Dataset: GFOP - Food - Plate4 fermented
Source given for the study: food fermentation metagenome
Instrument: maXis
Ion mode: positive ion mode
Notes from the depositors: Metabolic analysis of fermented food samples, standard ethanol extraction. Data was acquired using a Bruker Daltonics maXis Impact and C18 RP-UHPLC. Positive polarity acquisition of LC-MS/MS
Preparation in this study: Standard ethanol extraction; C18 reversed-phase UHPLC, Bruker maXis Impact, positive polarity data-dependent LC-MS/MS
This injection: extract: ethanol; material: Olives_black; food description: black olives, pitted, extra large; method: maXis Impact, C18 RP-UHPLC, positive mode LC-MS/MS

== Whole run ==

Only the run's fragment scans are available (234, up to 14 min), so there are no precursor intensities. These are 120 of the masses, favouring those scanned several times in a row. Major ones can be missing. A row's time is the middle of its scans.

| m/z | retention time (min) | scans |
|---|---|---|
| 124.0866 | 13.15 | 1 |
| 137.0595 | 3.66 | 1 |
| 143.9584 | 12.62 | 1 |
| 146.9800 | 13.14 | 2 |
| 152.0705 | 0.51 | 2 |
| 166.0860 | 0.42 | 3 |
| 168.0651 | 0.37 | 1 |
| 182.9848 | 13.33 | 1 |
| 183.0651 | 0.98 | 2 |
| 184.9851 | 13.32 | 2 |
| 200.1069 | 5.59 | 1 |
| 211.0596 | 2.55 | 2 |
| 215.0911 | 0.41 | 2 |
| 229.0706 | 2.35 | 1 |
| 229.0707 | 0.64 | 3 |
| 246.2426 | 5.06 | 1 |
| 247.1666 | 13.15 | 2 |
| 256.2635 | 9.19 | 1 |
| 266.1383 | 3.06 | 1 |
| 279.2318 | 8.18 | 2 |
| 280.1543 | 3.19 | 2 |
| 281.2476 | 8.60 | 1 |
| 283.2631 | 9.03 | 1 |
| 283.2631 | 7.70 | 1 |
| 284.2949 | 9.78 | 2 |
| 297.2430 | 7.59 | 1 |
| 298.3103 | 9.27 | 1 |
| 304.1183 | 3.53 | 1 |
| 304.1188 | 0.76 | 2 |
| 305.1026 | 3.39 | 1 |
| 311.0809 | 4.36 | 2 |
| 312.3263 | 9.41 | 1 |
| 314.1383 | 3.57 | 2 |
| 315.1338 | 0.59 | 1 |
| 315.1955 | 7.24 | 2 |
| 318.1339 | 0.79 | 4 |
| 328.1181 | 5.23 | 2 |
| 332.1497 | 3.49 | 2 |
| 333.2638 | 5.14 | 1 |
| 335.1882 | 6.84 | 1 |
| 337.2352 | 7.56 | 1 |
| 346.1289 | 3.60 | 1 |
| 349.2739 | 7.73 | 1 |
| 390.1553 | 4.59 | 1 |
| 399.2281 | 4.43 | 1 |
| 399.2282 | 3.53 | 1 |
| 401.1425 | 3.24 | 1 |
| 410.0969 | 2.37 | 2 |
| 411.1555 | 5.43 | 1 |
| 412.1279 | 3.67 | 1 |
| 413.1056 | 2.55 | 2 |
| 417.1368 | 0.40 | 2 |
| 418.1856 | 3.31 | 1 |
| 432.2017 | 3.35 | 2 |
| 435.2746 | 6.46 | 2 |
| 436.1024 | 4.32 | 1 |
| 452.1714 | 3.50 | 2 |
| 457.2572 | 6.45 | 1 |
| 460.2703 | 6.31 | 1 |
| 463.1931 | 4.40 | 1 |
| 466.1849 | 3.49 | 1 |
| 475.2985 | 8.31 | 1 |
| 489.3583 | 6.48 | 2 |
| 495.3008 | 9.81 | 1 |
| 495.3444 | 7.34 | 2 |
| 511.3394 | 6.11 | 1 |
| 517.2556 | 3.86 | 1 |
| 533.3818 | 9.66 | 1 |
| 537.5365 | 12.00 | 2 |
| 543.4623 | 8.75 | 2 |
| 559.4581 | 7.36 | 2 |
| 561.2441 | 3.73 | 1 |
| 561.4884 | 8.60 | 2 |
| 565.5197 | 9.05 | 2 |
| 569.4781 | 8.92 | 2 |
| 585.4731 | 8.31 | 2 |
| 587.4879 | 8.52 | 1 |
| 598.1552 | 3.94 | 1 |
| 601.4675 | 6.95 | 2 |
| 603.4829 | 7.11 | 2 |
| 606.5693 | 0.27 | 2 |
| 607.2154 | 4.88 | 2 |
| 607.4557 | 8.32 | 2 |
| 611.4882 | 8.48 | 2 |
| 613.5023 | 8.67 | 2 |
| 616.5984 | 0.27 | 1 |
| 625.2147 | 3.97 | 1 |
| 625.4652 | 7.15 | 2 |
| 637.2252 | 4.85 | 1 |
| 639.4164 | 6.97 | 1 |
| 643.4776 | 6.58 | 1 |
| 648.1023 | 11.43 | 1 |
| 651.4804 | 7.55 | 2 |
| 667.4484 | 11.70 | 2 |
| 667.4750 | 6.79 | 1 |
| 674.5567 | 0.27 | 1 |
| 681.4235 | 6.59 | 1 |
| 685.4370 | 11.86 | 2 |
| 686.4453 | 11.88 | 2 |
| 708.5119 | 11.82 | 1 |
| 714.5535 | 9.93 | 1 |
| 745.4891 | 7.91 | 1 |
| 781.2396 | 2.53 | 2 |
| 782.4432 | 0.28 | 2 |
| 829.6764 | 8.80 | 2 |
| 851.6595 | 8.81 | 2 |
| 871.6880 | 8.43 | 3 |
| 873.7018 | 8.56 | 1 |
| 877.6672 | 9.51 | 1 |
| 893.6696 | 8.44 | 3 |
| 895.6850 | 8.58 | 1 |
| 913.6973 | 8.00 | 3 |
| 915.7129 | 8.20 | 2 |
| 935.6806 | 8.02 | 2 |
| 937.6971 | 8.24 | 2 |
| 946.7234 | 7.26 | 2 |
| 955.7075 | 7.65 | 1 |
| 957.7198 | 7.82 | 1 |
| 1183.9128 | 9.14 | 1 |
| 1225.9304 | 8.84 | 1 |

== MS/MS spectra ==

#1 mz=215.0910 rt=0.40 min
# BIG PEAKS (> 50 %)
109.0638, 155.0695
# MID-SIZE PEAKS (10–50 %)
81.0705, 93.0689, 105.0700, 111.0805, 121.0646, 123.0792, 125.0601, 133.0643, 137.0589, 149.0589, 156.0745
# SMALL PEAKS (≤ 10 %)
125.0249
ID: Likely formula C10H14O5 ([M+H]+, ion C10H15O5+).
Peaks: 81.0705 = C6H9+; 93.0689 = C7H9+; 105.0700 = C8H9+; 109.0638 = C7H9O+; 111.0805 = C7H11O+; 121.0646 = C8H9O+; 125.0601 = C7H9O2+; 133.0643 = C9H9O+; 137.0589 = C8H9O2+; 149.0589 = C9H9O2+; 155.0695 = C8H11O3+

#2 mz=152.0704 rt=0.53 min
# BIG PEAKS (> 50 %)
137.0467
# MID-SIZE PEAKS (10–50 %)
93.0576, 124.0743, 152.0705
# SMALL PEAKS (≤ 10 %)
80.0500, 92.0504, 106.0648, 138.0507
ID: [M+H]+ of C8H9NO2; best candidate, uncertain: 4-(Methylamino)benzoic acid, CNc1ccc(C(=O)O)cc1. Class: Benzene and substituted derivatives.
Candidates for C8H9NO2 [M+H]+, with the chance of each: 4-(Methylamino)benzoic acid, CNc1ccc(C(=O)O)cc1, p=0.55; 3-(methylamino)benzoic acid, CNc1cccc(C(=O)O)c1, p=0.09; 2-ethylisonicotinic acid, CCc1cc(C(=O)O)ccn1, p=0.09; none of these, p=0.27
Peaks: 80.0500 = C5H6N+; 92.0504 = C6H6N+; 93.0576 = C6H7N+•; 106.0648 = C7H8N+; 137.0467 = C7H7NO2+•; 152.0705 = C8H10NO2+ precursor

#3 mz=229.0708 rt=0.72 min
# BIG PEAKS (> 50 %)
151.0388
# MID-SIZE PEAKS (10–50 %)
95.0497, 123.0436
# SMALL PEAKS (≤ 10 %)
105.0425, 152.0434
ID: Likely formula C10H12O6 ([M+H]+, ion C10H13O6+).
Peaks: 95.0497 = C6H7O+; 123.0436 = C7H7O2+; 151.0388 = C8H7O3+

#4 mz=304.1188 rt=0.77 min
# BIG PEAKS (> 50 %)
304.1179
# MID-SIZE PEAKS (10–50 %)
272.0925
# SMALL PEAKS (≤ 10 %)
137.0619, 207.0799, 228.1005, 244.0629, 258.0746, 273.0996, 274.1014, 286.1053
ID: Best formula C16H17NO5 as [M+H]+; not identified further.
Peaks: 207.0799 = C15H11O+; 228.1005 = C14H14NO2+; 258.0746 = C14H12NO4+; 272.0925 = C15H14NO4+; 273.0996 = C15H15NO4+•; 286.1053 = C16H16NO4+; 304.1179 = C16H18NO5+ precursor

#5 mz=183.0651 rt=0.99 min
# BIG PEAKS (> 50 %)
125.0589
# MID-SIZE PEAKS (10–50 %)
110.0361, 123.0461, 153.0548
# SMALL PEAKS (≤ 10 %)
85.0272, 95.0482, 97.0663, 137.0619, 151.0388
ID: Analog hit: Penicillic acid | C=C(C)C(=O)C(=CC(=O)O)OC | [M+H]+ | delta +12.0000 | +C. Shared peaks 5, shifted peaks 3. So [M+H]+ of C9H10O4. The scaffold is a hypothesis.
Peaks: 95.0482 = C6H7O+; 110.0361 = C6H6O2+•; 125.0589 = C7H9O2+; 151.0388 = C8H7O3+; 153.0548 = C8H9O3+

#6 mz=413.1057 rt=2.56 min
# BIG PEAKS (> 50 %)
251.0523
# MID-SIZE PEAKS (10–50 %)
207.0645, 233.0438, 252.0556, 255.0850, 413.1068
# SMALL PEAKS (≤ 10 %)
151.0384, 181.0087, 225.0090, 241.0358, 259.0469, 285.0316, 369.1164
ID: [M+Na]+ of Secologanoside 7-methyl ester (C16H22O11); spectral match. C=CC1C(OC2OC(CO)C(O)C(O)C2O)OC=C(C(=O)O)C1CC(=O)O A positional isomer or stereoisomer could give the same spectrum. Compound class: Lipids and lipid-like molecules > Prenol lipids.
Peaks: 207.0645 = C11H11O4+; 251.0523 = C10H12NaO6+; 369.1164 = C15H22NaO9+; 413.1068 = C16H22NaO11+ precursor

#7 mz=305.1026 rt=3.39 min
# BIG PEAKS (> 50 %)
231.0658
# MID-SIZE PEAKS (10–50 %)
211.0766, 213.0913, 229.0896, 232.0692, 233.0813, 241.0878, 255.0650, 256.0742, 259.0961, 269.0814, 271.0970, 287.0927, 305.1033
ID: [M+H]+ of C16H16O6; best candidate, uncertain: Protosappanin B, OCC1(O)COc2cc(O)ccc2-c2cc(O)c(O)cc2C1.
Candidates for C16H16O6 [M+H]+, with the chance of each: Protosappanin B, OCC1(O)COc2cc(O)ccc2-c2cc(O)c(O)cc2C1, p=0.55; Dactylarin, COc1cc(O)c2c(c1)C(=O)C1=C(CC(O)C(C)(O)C1)C2=O, p=0.13; none of these, p=0.32
Peaks: 213.0913 = C14H13O2+; 231.0658 = C13H11O4+; 233.0813 = C13H13O4+; 255.0650 = C15H11O4+; 256.0742 = C15H12O4+•; 259.0961 = C15H15O4+; 269.0814 = C16H13O4+; 287.0927 = C16H15O5+; 305.1033 = C16H17O6+ precursor

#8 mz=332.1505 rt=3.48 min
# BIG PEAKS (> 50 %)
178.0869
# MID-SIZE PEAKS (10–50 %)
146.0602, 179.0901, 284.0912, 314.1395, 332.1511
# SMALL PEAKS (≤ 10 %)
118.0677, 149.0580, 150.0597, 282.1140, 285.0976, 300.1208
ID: Likely formula C18H21NO5 ([M+H]+, ion C18H22NO5+).
Peaks: 146.0602 = C9H8NO+; 178.0869 = C10H12NO2+; 282.1140 = C17H16NO3+; 284.0912 = C16H14NO4+; 300.1208 = C17H18NO4+; 314.1395 = C18H20NO4+; 332.1511 = C18H22NO5+ precursor

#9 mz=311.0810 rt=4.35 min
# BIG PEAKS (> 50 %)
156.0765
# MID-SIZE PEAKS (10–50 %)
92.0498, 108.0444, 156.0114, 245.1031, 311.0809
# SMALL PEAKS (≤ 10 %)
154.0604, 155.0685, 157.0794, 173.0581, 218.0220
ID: Likely Sulfadimethoxine, COc1cc(NS(=O)(=O)c2ccc(N)cc2)nc(OC)n1 (C12H14N4O4S, [M+H]+). Class: Benzene and substituted derivatives.
Candidates for C12H14N4O4S [M+H]+, with the chance of each: Sulfadimethoxine, COc1cc(NS(=O)(=O)c2ccc(N)cc2)nc(OC)n1, p=0.79; sulphamoprine, COc1cc(OC)nc(NS(=O)(=O)c2ccc(N)cc2)n1, p=0.09; Sulfadoxine, COc1ncnc(NS(=O)(=O)c2ccc(N)cc2)c1OC, p=0.05; none of these, p=0.07
Peaks: 92.0498 = C6H6N+ (*c1ccc(N)cc1); 108.0444 = C6H6NO+; 154.0604 = C6H8N3O2+ (*Nc1cc(OC)nc(OC)n1); 156.0114 = C6H6NO2S+ (*S(=O)(=O)c1ccc(N)cc1); 156.0765 = C6H10N3O2+ (*Nc1cc(OC)nc(OC)n1); 218.0220 = C6H8N3O4S+ (*S(=O)(=O)Nc1cc(OC)nc(OC)n1); 245.1031 = C12H13N4O2+; 311.0809 = C12H15N4O4S+ precursor

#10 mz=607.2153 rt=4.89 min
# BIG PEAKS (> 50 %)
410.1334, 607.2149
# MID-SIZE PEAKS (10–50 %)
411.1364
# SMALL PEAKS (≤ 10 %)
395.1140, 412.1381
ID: Likely formula C31H36O11 ([M+Na]+, ion C31H36NaO11+). Class: Furanoid lignans.
Candidates for C31H36O11 [M+Na]+, with the chance of each: buddlenol B, COc1cc(C(O)C(CO)Oc2c(OC)cc(C3Oc4c(OC)cc(C=CCO)cc4C3CO)cc2OC)ccc1O, p=0.25; Hedyotol C, COc1cc(C(O)C(CO)Oc2c(OC)cc(C3OCC4C(c5ccc(O)c(OC)c5)OCC34)cc2OC)ccc1O, p=0.23; none of these, p=0.52
Peaks: 395.1140 = C22H19O7+; 607.2149 = C31H36NaO11+ precursor

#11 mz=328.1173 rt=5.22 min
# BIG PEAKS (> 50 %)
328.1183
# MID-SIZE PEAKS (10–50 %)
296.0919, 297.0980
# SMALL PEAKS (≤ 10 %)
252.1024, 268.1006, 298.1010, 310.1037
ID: Formula C18H17NO5 ([M+H]+), rings plus double bonds: 11. No structure assigned.
Peaks: 252.1024 = C16H14NO2+; 296.0919 = C17H14NO4+; 297.0980 = C17H15NO4+•; 328.1183 = C18H18NO5+ precursor

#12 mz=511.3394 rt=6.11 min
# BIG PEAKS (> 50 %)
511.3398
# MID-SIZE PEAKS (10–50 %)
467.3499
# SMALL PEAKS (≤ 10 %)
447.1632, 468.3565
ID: Tentatively Asiatic Acid, CC1CCC2(C(=O)O)CCC3(C)C(=CCC4C5(C)CC(O)C(O)C(C)(CO)C5CCC43C)C2C1C or a related isomer (C30H48O5, [M+Na]+). A better scan would help confirm this.
Candidates for C30H48O5 [M+Na]+, with the chance of each: Asiatic Acid, CC1CCC2(C(=O)O)CCC3(C)C(=CCC4C5(C)CC(O)C(O)C(C)(CO)C5CCC43C)C2C1C, p=0.44; bayogenin, CC1(C)CCC2(C(=O)O)CCC3(C)C(=CCC4C5(C)CC(O)C(O)C(C)(CO)C5CCC43C)C2C1, p=0.15; euscaphic acid, CC1CCC2(C(=O)O)CCC3(C)C(=CCC4C5(C)CC(O)C(O)C(C)(C)C5CCC43C)C2C1(C)O, p=0.09; uncaric acid, CC1CCC2(C(=O)O)CCC3(C)C(=CCC4C5(C)CCC(O)C(C)(C)C5C(O)CC43C)C2C1(C)O, p=0.09; arjunic acid, CC1(C)CCC2(C(=O)O)CCC3(C)C(=CCC4C5(C)CC(O)C(O)C(C)(C)C5CCC43C)C2C1O, p=0.03; none of these, p=0.20
Peaks: 467.3499 = C29H48NaO3+; 511.3398 = C30H48NaO5+ precursor

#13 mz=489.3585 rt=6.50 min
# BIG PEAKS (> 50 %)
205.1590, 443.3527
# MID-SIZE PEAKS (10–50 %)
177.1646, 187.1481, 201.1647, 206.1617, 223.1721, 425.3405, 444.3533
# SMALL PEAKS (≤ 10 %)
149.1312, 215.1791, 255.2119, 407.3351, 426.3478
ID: Likely formula C30H48O5 ([M+H]+, ion C30H49O5+). Class: Prenol lipids.
Candidates for C30H48O5 [M+H]+, with the chance of each: Madasiatic acid, CC1CCC2(C(=O)O)CCC3(C)C(=CCC4C5(C)CC(O)C(O)C(C)(C)C5C(O)CC43C)C2C1C, p=0.05; euscaphic acid, CC1CCC2(C(=O)O)CCC3(C)C(=CCC4C5(C)CC(O)C(O)C(C)(C)C5CCC43C)C2C1(C)O, p=0.05; bayogenin, CC1(C)CCC2(C(=O)O)CCC3(C)C(=CCC4C5(C)CC(O)C(O)C(C)(CO)C5CCC43C)C2C1, p=0.04; Asiatic Acid, CC1CCC2(C(=O)O)CCC3(C)C(=CCC4C5(C)CC(O)C(O)C(C)(CO)C5CCC43C)C2C1C, p=0.04; none of these, p=0.82
Peaks: 177.1646 = C13H21+; 187.1481 = C14H19+; 201.1647 = C15H21+; 205.1590 = C14H21O+; 215.1791 = C16H23+; 255.2119 = C19H27+; 425.3405 = C29H45O2+; 443.3527 = C29H47O3+

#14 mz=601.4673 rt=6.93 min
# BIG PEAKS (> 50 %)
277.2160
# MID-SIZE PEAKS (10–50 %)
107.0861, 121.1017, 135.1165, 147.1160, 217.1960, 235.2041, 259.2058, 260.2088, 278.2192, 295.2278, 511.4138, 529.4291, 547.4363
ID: Likely formula C34H64O8 ([M+H]+, ion C34H65O8+).
Peaks: 107.0861 = C8H11+; 121.1017 = C9H13+; 135.1165 = C10H15+; 147.1160 = C11H15+; 217.1960 = C16H25+; 235.2041 = C16H27O+; 259.2058 = C18H27O+; 277.2160 = C18H29O2+; 295.2278 = C18H31O3+; 511.4138 = C34H55O3+; 547.4363 = C34H59O5+

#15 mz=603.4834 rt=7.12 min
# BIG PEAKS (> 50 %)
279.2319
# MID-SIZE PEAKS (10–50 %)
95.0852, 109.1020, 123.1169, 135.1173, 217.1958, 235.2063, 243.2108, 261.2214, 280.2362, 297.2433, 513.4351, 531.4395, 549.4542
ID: Likely formula C34H66O8 ([M+H]+, ion C34H67O8+).
Peaks: 95.0852 = C7H11+; 109.1020 = C8H13+; 123.1169 = C9H15+; 135.1173 = C10H15+; 217.1958 = C16H25+; 235.2063 = C16H27O+; 243.2108 = C18H27+; 261.2214 = C18H29O+; 279.2319 = C18H31O2+; 297.2433 = C18H33O3+; 531.4395 = C34H59O4+; 549.4542 = C34H61O5+

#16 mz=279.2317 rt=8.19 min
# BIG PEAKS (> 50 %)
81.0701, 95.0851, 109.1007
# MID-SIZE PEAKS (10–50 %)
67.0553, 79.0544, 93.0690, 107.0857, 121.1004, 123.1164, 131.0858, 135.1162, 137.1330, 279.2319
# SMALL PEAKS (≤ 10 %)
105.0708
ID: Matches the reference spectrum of FA 18:3: C18H30O2, ion [M+H]+.
Peaks: 79.0544 = C6H7+; 81.0701 = C6H9+; 93.0690 = C7H9+; 95.0851 = C7H11+; 105.0708 = C8H9+; 107.0857 = C8H11+; 109.1007 = C8H13+; 121.1004 = C9H13+; 123.1164 = C9H15+; 131.0858 = C10H11+; 135.1162 = C10H15+; 137.1330 = C10H17+; 279.2319 = C18H31O2+ precursor

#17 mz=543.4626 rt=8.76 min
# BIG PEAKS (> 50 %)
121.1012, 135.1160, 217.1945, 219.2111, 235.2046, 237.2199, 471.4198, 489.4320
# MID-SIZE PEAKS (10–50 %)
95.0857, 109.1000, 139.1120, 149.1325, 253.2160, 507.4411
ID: Likely formula C32H62O6 ([M+H]+, ion C32H63O6+).
Peaks: 95.0857 = C7H11+; 121.1012 = C9H13+; 135.1160 = C10H15+; 139.1120 = C9H15O+; 149.1325 = C11H17+; 217.1945 = C16H25+; 219.2111 = C16H27+; 235.2046 = C16H27O+; 237.2199 = C16H29O+; 253.2160 = C16H29O2+; 471.4198 = C32H55O2+; 489.4320 = C32H57O3+; 507.4411 = C32H59O4+

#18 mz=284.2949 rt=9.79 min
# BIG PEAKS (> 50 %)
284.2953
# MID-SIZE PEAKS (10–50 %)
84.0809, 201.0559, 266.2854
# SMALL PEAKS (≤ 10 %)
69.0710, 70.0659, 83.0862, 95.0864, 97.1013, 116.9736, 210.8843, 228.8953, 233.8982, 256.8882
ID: Likely formula C18H37NO ([M+H]+, ion C18H38NO+).
Peaks: 70.0659 = C4H8N+; 83.0862 = C6H11+; 84.0809 = C5H10N+; 95.0864 = C7H11+; 97.1013 = C7H13+; 266.2854 = C18H36N+; 284.2953 = C18H38NO+ precursor

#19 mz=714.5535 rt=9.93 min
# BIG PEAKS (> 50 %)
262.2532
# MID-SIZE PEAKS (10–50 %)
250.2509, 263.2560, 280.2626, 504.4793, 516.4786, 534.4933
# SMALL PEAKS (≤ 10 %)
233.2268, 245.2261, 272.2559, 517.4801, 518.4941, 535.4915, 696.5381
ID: Tentatively the lipid HexCer 34:2;O3 (C40H75NO9, [M+H]+).
Peaks: 233.2268 = C17H29+; 245.2261 = C18H29+; 262.2532 = C18H32N+; 280.2626 = C18H34NO+; 504.4793 = C33H62NO2+; 516.4786 = C34H62NO2+; 518.4941 = C34H64NO2+; 696.5381 = C40H74NO8+

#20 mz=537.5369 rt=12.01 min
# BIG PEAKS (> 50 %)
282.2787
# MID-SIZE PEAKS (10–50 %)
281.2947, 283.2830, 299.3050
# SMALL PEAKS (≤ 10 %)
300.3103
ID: Tentatively N-[2-(hexadecanoylamino)ethyl]hexadecanamide, CCCCCCCCCCCCCCCC(=O)NCCNC(=O)CCCCCCCCCCCCCCC or a related isomer (C34H68N2O2, [M+H]+). Class: Fatty Acyls.
Peaks: 281.2947 = C18H37N2+; 282.2787 = C18H36NO+; 299.3050 = C18H39N2O+

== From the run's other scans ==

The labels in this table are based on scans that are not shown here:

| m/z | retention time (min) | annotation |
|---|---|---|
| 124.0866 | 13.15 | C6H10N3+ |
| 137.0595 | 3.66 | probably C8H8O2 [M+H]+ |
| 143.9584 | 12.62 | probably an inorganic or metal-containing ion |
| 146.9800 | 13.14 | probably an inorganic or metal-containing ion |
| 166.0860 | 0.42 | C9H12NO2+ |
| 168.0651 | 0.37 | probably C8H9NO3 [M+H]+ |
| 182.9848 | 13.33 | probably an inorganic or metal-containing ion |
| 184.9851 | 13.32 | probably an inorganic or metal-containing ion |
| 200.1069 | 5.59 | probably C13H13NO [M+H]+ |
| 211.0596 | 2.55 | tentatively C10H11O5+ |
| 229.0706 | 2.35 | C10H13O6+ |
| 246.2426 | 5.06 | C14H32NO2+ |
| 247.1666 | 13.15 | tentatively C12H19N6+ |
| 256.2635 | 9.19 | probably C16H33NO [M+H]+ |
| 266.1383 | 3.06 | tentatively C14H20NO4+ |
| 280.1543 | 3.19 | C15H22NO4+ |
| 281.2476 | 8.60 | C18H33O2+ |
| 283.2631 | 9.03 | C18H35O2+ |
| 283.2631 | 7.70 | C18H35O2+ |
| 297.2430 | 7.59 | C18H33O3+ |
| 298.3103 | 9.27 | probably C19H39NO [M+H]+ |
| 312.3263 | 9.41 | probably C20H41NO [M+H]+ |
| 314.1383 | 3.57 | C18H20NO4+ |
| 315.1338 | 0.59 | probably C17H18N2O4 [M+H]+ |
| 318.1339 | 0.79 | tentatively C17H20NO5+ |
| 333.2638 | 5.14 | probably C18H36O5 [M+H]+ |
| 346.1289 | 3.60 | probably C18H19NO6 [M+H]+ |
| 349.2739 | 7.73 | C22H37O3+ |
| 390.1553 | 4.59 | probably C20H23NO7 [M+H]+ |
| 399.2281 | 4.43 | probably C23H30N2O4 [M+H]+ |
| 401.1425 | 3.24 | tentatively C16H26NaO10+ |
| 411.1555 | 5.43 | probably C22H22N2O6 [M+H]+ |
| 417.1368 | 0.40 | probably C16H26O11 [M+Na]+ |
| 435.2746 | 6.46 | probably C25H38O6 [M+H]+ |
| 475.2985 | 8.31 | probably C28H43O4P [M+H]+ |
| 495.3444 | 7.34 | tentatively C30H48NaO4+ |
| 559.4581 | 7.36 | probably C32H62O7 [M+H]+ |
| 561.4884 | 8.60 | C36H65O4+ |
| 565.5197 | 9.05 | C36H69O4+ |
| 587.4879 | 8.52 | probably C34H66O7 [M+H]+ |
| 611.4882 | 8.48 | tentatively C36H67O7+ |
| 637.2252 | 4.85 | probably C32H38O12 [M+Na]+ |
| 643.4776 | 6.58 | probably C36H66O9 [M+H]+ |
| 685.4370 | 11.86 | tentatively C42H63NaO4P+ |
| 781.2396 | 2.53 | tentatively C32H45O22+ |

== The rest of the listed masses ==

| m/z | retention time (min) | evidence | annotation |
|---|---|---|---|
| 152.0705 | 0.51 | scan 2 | tentatively 4-(Methylamino)benzoic acid, C8H9NO2 [M+H]+ |
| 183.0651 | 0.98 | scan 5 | probably C9H10O4 [M+H]+ |
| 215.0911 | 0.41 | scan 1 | probably C10H14O5 [M+H]+ |
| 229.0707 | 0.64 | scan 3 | probably C10H12O6 [M+H]+ |
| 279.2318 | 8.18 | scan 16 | putatively FA 18:3, C18H30O2 [M+H]+ |
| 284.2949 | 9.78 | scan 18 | probably C18H37NO [M+H]+ |
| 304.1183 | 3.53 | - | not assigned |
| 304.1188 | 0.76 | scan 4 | probably C16H17NO5 [M+H]+ |
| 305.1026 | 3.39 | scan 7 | tentatively Protosappanin B, C16H16O6 [M+H]+ |
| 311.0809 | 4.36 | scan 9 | likely Sulfadimethoxine, C12H14N4O4S [M+H]+, often an added standard |
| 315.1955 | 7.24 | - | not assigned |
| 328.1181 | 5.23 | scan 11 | probably C18H17NO5 [M+H]+ |
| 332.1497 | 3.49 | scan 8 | probably C18H21NO5 [M+H]+ |
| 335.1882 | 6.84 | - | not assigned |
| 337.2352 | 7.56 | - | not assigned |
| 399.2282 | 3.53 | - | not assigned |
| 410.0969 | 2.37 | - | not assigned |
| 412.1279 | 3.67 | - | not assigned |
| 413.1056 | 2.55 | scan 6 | putatively Secologanoside 7-methyl ester or an isomer, C16H22O11 [M+Na]+ |
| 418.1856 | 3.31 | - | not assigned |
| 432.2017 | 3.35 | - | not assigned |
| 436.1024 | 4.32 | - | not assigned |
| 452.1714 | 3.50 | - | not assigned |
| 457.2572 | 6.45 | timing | probably [M+Na]+ of the molecule that gives 435.2746 (C25H38O6) |
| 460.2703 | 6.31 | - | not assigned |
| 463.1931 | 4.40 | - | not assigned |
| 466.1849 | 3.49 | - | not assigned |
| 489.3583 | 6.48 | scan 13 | probably C30H48O5 [M+H]+ |
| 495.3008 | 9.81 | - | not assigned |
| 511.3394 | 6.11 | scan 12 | tentatively Asiatic Acid or an isomer, C30H48O5 [M+Na]+ |
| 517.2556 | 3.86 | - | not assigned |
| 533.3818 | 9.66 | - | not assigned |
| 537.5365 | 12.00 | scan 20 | tentatively N-[2-(hexadecanoylamino)ethyl]hexadecanamide or an isomer, C34H68N2O2 [M+H]+, usually a lab contaminant |
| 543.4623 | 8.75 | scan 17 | probably C32H62O6 [M+H]+ |
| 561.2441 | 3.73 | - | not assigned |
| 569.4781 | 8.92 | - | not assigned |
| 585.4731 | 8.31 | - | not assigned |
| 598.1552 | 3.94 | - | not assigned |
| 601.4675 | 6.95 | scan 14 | probably C34H64O8 [M+H]+ |
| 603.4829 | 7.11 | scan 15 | probably C34H66O8 [M+H]+ |
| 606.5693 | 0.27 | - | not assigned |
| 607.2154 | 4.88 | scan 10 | probably C31H36O11 [M+Na]+ |
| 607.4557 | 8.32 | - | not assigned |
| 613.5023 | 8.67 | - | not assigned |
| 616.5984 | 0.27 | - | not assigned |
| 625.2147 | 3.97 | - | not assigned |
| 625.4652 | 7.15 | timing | probably [M+Na]+ of the molecule that gives 603.4829 (C34H66O8) |
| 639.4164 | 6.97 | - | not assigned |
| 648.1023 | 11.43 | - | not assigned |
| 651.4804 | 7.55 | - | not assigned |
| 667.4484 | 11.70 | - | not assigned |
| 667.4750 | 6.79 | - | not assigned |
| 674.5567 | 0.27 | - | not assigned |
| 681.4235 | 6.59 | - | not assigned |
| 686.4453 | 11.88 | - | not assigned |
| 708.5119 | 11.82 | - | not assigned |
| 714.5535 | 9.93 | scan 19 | tentatively HexCer 34:2;O3, C40H75NO9 [M+H]+ |
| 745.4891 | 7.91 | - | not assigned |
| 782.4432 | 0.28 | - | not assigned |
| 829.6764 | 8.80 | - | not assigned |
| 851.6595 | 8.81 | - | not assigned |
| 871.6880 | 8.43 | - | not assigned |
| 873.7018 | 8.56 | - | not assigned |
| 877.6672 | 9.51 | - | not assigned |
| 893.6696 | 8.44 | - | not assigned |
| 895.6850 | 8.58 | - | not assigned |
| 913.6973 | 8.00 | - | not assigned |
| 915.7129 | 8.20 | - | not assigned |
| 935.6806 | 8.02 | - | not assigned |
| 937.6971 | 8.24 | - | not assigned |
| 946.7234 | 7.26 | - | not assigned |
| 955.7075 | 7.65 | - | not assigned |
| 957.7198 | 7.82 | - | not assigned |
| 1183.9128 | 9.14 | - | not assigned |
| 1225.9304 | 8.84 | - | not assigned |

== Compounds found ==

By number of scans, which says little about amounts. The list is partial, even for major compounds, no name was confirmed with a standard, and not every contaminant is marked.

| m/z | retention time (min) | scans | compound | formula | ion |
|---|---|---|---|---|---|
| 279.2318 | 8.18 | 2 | putatively FA 18:3 | C18H30O2 | [M+H]+ |
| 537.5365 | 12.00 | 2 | tentatively N-[2-(hexadecanoylamino)ethyl]hexadecanamide or an isomer, usually a lab contaminant | C34H68N2O2 | [M+H]+ |
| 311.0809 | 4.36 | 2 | likely Sulfadimethoxine, often an added standard | C12H14N4O4S | [M+H]+ |
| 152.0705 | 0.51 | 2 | tentatively 4-(Methylamino)benzoic acid | C8H9NO2 | [M+H]+ |
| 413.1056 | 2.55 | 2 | putatively Secologanoside 7-methyl ester or an isomer | C16H22O11 | [M+Na]+ |
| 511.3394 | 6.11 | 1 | tentatively Asiatic Acid or an isomer | C30H48O5 | [M+Na]+ |
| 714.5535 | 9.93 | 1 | tentatively HexCer 34:2;O3 | C40H75NO9 | [M+H]+ |
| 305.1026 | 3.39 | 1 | tentatively Protosappanin B | C16H16O6 | [M+H]+ |